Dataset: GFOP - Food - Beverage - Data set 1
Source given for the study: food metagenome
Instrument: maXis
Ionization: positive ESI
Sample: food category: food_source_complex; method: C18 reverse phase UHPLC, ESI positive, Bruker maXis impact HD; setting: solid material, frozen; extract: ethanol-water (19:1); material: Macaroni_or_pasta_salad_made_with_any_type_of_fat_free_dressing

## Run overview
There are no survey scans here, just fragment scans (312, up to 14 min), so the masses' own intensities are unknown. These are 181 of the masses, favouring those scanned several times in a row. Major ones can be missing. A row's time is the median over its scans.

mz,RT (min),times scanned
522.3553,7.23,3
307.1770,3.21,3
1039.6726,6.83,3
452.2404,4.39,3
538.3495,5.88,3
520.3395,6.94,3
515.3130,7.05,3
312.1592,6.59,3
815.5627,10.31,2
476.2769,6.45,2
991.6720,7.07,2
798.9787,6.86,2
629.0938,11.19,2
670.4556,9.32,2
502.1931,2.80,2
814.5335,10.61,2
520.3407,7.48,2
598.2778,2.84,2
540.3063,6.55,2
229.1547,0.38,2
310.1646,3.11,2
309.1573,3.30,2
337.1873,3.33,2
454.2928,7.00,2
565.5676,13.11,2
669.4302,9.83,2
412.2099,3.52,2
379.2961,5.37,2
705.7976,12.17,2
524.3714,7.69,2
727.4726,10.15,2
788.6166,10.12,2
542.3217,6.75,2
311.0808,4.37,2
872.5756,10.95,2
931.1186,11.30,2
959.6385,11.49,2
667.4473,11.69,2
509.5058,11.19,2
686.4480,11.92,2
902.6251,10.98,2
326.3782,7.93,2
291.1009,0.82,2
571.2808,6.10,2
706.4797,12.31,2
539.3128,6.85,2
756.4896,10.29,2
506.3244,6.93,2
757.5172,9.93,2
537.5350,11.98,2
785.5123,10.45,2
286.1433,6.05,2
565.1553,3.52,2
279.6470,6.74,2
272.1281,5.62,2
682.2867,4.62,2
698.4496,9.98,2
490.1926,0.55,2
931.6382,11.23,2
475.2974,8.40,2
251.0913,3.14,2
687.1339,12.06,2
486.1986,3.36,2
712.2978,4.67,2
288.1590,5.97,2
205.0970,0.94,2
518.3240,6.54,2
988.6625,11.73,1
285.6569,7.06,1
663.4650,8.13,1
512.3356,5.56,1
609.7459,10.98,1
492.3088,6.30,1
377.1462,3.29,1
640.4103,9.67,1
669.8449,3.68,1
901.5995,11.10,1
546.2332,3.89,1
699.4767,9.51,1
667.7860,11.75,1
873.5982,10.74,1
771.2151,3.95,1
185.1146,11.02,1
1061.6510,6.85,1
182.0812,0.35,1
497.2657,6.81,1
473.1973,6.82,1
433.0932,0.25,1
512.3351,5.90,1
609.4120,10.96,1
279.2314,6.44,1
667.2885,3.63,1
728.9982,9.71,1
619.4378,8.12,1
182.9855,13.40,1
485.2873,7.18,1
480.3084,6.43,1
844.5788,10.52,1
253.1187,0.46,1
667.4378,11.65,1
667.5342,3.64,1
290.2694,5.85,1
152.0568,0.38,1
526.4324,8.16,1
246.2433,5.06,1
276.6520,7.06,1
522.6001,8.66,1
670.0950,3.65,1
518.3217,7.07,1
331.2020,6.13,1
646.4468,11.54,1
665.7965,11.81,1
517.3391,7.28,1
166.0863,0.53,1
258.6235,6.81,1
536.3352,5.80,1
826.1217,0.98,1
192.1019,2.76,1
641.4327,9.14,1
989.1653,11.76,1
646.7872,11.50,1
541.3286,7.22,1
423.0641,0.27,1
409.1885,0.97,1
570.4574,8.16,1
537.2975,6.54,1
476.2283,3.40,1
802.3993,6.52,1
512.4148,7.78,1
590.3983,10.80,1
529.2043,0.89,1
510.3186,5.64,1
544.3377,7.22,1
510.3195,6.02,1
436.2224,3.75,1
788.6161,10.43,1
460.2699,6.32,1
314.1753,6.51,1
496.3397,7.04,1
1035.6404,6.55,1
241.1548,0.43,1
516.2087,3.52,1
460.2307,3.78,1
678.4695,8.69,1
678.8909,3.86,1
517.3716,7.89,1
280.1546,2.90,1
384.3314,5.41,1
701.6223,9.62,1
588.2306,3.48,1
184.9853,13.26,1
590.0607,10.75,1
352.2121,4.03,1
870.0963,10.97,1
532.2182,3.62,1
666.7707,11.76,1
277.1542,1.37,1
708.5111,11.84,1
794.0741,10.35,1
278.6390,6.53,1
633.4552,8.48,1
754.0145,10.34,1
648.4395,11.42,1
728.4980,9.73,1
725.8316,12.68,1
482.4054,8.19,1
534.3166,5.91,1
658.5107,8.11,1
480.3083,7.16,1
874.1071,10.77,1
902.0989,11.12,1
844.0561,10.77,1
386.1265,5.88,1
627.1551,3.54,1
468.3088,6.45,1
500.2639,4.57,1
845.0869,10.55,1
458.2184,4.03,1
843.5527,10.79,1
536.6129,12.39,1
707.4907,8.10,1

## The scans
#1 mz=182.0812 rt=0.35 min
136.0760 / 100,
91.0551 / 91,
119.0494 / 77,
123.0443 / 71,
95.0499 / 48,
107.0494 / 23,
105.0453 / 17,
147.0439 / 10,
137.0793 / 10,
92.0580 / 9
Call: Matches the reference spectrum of Tyrosine. Formula C9H11NO3, ion [M+H]+, structure NC(Cc1ccc(O)cc1)C(=O)O. Compound class: Carboxylic acids and derivatives.

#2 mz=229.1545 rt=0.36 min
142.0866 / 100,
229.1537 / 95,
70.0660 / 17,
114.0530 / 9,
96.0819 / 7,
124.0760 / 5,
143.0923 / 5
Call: Tentatively Tmap, CC(C(=O)N1CCCC1C(=O)[O-])[N+](C)(C)C (C11H21N2O3, [M]+). (p = 0.68).
Possible structures (probability): 68% Tmap, CC(C(=O)N1CCCC1C(=O)[O-])[N+](C)(C)C as [M]+ | 3% C[N+](C)(C)CCC(=O)N1CCCC1C(=O)O as [M]+ (in silico) | 29% not listed

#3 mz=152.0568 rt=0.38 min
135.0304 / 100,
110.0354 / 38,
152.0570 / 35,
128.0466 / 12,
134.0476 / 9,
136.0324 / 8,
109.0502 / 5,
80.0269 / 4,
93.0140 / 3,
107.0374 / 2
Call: Putatively guanine (C5H5N5O, [M+H]+): Nc1nc(O)c2[nH]cnc2n1. Compound class: Imidazopyrimidines.

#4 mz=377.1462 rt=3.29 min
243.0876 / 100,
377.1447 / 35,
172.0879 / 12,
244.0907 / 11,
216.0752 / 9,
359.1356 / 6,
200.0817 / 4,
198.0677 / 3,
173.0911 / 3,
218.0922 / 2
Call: Level 2: Riboflavin | C17H20N4O6 | [M+H]+ | c1(C)cc2c(cc1C)nc1c(=O)[nH]c(=O)nc-1n2CC(O)C(O)C(O)CO. Class: Organoheterocyclic compounds > Pteridines and derivatives.

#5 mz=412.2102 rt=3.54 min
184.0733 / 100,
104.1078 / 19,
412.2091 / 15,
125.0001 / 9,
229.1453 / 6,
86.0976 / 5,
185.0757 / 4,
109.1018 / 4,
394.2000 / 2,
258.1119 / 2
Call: Tentatively the lipid LPC 9:1;O (C17H34NO8P, [M+H]+). (p = 0.51)

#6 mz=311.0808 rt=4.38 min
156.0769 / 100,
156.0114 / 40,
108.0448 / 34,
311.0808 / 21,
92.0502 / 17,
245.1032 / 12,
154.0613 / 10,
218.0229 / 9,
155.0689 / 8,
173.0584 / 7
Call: [M+H]+ of C12H14N4O4S, probably Sulfadimethoxine, COc1cc(NS(=O)(=O)c2ccc(N)cc2)nc(OC)n1. (p = 0.79). Likely class: Benzene and substituted derivatives.
Possible structures for C12H14N4O4S [M+H]+ (probability): 79% Sulfadimethoxine, COc1cc(NS(=O)(=O)c2ccc(N)cc2)nc(OC)n1 | 9% sulphamoprine, COc1cc(OC)nc(NS(=O)(=O)c2ccc(N)cc2)n1 | 5% Sulfadoxine, COc1ncnc(NS(=O)(=O)c2ccc(N)cc2)c1OC | 7% not listed

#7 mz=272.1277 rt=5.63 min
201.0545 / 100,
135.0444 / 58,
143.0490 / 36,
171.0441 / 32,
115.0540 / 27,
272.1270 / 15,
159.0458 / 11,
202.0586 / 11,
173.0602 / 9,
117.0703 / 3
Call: Piperyline, C16H17NO3, [M+H]+, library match (level 2). SMILES C1CCN(C(=O)C=CC=Cc2ccc3c(c2)OCO3)C1. Belongs to Organoheterocyclic compounds > Benzodioxoles.

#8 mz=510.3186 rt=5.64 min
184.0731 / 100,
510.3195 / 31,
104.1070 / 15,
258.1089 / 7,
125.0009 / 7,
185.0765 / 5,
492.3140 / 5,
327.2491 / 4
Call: Tentatively the lipid LPC 16:1;O (C24H48NO8P, [M+H]+). (p = 0.93)

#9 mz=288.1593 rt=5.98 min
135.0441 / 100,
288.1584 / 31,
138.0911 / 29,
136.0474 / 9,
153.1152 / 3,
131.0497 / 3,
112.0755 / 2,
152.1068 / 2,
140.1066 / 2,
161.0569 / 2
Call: Neutral formula C17H21NO3 ([M+H]+); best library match Piperanine, SMILES O=C(C=CCCc1ccc2c(c1)OCO2)N1CCCCC1. Isomers are not excluded. (Benzodioxoles)

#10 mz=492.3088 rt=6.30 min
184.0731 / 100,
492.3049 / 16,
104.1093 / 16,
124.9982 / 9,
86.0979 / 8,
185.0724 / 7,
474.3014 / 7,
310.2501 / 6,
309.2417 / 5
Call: Tentatively the lipid LPC 16:2 (C24H46NO7P, [M+H]+). (p = 0.66)

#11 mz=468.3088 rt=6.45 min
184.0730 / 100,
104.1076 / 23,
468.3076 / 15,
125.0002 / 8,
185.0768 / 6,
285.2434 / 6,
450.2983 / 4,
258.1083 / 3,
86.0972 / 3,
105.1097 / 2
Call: lysophosphatidylcholine; LPC 14:0; C22H46NO7P; [M+H]+.

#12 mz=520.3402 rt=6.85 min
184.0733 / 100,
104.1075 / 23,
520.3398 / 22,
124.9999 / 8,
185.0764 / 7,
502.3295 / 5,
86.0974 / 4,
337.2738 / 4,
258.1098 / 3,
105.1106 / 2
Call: Level 3: LPC 18:2 | C26H50NO7P | [M+H]+. Double-bond position and branching are not determined.

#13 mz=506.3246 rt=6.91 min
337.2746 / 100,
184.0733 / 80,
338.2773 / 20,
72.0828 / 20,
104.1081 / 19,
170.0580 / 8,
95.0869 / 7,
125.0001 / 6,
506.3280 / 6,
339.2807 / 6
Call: LPC 17:2, C25H48NO7P, [M+H]+; lysophosphatidylcholine by its class-specific fragments.

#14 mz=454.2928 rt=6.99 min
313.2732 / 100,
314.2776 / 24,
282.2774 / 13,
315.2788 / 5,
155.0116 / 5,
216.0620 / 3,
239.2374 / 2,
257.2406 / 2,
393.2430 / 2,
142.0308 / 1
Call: Lipid: LPE 16:0 (C21H44NO7P, [M+H]+).

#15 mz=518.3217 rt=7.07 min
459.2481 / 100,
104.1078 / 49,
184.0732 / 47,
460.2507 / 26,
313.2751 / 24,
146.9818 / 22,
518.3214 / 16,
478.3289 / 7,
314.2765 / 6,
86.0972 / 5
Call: Tentative: LPC 16:0 (C24H50NO7P, [M+Na]+). Branching and the place of the chain on the backbone are not determined. Class: lysophosphatidylcholine.

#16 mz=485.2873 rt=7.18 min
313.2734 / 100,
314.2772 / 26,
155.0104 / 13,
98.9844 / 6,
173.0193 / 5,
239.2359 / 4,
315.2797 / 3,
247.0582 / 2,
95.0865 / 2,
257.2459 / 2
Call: [M+H]+ of LPG 16:0, C22H45O9P; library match, given at the level the spectrum supports. Belongs to lysophosphatidylglycerol.

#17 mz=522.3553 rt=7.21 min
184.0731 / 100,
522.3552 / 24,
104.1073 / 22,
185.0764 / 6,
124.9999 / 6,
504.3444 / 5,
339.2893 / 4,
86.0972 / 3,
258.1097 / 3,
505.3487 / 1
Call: Level 3: LPC 18:1 | C26H52NO7P | [M+H]+. The chain is known only by its carbons and double bonds.

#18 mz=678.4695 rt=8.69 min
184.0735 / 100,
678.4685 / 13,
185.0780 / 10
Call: Probably PC 27:1;O, C35H68NO9P, as [M+H]+. (p = 0.71)

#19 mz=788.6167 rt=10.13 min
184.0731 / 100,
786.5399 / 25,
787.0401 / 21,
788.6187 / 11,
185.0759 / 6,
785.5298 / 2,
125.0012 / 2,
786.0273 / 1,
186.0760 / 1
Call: Fragments are those of a phosphatidylcholine. Mass fits PC 36:1, C44H86NO8P, as [M+H]+. Sum composition; the individual chains are not resolved.

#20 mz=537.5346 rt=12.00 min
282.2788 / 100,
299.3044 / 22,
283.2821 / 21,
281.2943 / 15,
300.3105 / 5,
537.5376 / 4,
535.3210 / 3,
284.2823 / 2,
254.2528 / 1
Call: Tentatively N-[2-(hexadecanoylamino)ethyl]hexadecanamide, CCCCCCCCCCCCCCCC(=O)NCCNC(=O)CCCCCCCCCCCCCCC or a related isomer (C34H68N2O2, [M+H]+). This scan alone may not settle the call. (p = 0.62)

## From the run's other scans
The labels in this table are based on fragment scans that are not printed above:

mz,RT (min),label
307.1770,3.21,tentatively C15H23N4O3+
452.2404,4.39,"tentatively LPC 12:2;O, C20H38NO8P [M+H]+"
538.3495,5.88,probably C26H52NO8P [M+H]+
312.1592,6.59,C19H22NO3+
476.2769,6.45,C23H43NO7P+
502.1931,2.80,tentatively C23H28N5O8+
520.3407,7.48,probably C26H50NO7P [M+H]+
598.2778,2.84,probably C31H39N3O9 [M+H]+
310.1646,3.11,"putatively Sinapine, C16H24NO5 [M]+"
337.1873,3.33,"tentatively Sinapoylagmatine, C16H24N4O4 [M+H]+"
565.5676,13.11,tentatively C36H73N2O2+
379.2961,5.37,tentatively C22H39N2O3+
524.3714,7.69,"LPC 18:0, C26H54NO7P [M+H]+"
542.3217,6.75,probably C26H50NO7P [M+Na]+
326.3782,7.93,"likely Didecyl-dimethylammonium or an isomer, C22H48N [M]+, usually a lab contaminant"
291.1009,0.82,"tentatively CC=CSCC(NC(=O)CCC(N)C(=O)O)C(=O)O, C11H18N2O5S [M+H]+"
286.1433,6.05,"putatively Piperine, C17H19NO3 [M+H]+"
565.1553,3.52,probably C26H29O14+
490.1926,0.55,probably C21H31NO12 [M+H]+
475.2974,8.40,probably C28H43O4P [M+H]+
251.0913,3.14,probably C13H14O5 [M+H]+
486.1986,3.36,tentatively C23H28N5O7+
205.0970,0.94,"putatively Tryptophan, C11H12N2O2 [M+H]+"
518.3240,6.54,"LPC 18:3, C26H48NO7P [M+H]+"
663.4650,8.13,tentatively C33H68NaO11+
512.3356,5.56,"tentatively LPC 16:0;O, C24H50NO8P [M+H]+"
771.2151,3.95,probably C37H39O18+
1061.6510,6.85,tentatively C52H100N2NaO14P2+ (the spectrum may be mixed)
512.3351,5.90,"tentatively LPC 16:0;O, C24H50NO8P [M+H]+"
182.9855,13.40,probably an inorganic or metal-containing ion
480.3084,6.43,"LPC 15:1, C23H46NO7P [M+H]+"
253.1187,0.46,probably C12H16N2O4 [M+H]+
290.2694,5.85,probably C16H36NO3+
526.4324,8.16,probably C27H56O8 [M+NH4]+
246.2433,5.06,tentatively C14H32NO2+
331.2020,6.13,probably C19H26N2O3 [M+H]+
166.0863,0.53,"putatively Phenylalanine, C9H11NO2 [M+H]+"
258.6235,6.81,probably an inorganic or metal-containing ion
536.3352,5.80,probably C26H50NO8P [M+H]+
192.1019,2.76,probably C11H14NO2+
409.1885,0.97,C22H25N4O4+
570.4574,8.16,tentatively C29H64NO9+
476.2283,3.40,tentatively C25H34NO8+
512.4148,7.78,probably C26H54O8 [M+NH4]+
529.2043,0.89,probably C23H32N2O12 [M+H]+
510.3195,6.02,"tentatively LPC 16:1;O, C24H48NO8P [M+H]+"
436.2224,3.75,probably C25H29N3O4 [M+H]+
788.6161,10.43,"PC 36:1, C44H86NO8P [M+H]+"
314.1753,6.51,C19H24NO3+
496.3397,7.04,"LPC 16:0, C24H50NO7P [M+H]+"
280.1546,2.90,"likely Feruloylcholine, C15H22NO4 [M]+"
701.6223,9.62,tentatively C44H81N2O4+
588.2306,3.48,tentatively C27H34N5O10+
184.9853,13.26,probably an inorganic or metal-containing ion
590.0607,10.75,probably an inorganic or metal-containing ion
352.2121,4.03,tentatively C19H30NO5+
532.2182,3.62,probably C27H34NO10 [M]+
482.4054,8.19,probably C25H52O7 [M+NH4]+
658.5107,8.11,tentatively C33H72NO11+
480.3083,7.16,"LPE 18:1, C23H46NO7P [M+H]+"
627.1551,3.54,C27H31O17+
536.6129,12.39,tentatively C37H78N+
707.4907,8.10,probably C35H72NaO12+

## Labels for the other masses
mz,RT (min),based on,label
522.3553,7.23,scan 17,"LPC 18:1, C26H52NO7P [M+H]+"
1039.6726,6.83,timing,probably [2M+H]+ of the molecule that gives 542.3217 (C26H50NO7P)
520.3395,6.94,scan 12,"LPC 18:2, C26H50NO7P [M+H]+"
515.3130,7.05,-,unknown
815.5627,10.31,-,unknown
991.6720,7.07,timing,probably [2M+H]+ of the molecule that gives 496.3397 (LPC 16:0)
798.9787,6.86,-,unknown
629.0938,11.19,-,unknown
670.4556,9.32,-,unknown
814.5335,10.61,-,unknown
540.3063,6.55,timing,probably [M+Na]+ of the molecule that gives 518.3240 (LPC 18:3)
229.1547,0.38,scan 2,"tentatively Tmap, C11H21N2O3 [M]+"
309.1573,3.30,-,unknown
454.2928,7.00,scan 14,"LPE 16:0, C21H44NO7P [M+H]+"
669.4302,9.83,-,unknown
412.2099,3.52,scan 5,"tentatively LPC 9:1;O, C17H34NO8P [M+H]+"
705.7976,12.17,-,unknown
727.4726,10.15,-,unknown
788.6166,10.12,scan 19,"PC 36:1, C44H86NO8P [M+H]+"
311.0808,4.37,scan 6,"likely Sulfadimethoxine, C12H14N4O4S [M+H]+, often an added standard"
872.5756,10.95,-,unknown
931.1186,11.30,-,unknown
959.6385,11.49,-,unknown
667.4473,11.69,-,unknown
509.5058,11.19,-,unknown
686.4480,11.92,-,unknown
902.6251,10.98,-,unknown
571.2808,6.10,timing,probably [2M+H]+ of the molecule that gives 286.1433 (putatively Piperine)
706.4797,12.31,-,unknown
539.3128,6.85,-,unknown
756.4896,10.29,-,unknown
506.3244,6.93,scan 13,"LPC 17:2, C25H48NO7P [M+H]+"
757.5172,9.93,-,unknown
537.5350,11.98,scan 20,"tentatively N-[2-(hexadecanoylamino)ethyl]hexadecanamide or an isomer, C34H68N2O2 [M+H]+, usually a lab contaminant"
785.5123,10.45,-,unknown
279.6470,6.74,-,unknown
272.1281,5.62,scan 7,"putatively Piperyline, C16H17NO3 [M+H]+"
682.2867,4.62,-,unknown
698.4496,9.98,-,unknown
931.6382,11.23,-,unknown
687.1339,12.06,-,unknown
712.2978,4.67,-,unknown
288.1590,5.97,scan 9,"putatively Piperanine, C17H21NO3 [M+H]+"
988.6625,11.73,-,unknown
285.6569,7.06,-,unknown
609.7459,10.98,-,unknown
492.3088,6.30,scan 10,"tentatively LPC 16:2, C24H46NO7P [M+H]+"
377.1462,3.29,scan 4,"putatively Riboflavin, C17H20N4O6 [M+H]+"
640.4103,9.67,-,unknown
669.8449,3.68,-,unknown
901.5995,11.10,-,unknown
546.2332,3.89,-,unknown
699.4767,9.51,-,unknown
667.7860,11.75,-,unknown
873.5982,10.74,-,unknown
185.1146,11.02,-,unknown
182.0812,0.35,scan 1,"putatively Tyrosine, C9H11NO3 [M+H]+"
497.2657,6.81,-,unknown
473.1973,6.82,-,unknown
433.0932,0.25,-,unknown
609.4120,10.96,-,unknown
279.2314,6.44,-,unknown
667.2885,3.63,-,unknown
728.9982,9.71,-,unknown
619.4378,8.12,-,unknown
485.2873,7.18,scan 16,"putatively LPG 16:0, C22H45O9P [M+H]+"
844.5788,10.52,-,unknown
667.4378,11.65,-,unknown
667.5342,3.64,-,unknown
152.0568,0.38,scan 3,"putatively guanine, C5H5N5O [M+H]+"
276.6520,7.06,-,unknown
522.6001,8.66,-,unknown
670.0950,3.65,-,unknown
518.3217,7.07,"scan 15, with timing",probably [M+Na]+ of the molecule that gives 496.3397 (LPC 16:0)
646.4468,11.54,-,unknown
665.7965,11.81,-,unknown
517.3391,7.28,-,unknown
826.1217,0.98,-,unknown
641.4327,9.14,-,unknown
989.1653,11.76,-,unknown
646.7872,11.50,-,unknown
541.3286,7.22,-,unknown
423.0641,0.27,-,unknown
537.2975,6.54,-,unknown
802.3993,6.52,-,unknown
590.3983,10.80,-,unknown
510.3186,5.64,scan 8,"tentatively LPC 16:1;O, C24H48NO8P [M+H]+"
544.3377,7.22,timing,probably [M+Na]+ of the molecule that gives 522.3553 (LPC 18:1)
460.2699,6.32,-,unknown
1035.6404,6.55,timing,probably [2M+H]+ of the molecule that gives 518.3240 (LPC 18:3)
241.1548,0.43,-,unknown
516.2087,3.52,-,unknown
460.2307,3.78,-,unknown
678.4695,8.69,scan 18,"likely PC 27:1;O, C35H68NO9P [M+H]+"
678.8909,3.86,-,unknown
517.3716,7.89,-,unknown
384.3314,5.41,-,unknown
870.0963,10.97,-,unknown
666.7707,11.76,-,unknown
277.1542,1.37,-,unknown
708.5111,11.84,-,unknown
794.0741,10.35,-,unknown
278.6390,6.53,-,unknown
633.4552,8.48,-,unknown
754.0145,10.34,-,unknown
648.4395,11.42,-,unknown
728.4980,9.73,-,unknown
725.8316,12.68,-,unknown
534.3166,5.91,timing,probably [M+Na]+ of the molecule that gives 512.3351 (tentatively LPC 16:0;O)
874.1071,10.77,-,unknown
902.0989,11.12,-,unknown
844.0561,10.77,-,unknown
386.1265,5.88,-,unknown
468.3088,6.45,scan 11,"LPC 14:0, C22H46NO7P [M+H]+"
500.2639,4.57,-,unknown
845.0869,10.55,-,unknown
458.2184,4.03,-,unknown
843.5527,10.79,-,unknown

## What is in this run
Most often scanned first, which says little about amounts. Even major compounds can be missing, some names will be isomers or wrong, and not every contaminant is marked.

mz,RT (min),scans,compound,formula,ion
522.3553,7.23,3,LPC 18:1,C26H52NO7P,[M+H]+
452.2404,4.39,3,tentatively LPC 12:2;O,C20H38NO8P,[M+H]+
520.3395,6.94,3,LPC 18:2,C26H50NO7P,[M+H]+
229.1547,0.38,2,tentatively Tmap,C11H21N2O3,[M]+
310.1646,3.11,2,putatively Sinapine,C16H24NO5,[M]+
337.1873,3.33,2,tentatively Sinapoylagmatine,C16H24N4O4,[M+H]+
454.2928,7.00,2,LPE 16:0,C21H44NO7P,[M+H]+
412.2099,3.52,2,tentatively LPC 9:1;O,C17H34NO8P,[M+H]+
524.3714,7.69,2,LPC 18:0,C26H54NO7P,[M+H]+
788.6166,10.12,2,PC 36:1,C44H86NO8P,[M+H]+
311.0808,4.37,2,"likely Sulfadimethoxine, often an added standard",C12H14N4O4S,[M+H]+
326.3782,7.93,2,"likely Didecyl-dimethylammonium or an isomer, usually a lab contaminant",C22H48N,[M]+
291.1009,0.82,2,tentatively CC=CSCC(NC(=O)CCC(N)C(=O)O)C(=O)O,C11H18N2O5S,[M+H]+
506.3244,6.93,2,LPC 17:2,C25H48NO7P,[M+H]+
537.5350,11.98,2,"tentatively N-[2-(hexadecanoylamino)ethyl]hexadecanamide or an isomer, usually a lab contaminant",C34H68N2O2,[M+H]+
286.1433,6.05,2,putatively Piperine,C17H19NO3,[M+H]+
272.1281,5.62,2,putatively Piperyline,C16H17NO3,[M+H]+
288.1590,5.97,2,putatively Piperanine,C17H21NO3,[M+H]+
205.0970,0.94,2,putatively Tryptophan,C11H12N2O2,[M+H]+
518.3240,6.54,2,LPC 18:3,C26H48NO7P,[M+H]+
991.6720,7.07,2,LPC 16:0,C24H50NO7P,probably [2M+H]+
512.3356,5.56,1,tentatively LPC 16:0;O,C24H50NO8P,[M+H]+
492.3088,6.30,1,tentatively LPC 16:2,C24H46NO7P,[M+H]+
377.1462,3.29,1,putatively Riboflavin,C17H20N4O6,[M+H]+
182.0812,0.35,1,putatively Tyrosine,C9H11NO3,[M+H]+
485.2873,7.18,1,putatively LPG 16:0,C22H45O9P,[M+H]+
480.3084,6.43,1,LPC 15:1,C23H46NO7P,[M+H]+
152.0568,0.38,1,putatively guanine,C5H5N5O,[M+H]+
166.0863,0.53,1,putatively Phenylalanine,C9H11NO2,[M+H]+
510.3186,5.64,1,tentatively LPC 16:1;O,C24H48NO8P,[M+H]+
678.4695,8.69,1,likely PC 27:1;O,C35H68NO9P,[M+H]+
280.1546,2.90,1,likely Feruloylcholine,C15H22NO4,[M]+
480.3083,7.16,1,LPE 18:1,C23H46NO7P,[M+H]+
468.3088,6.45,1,LPC 14:0,C22H46NO7P,[M+H]+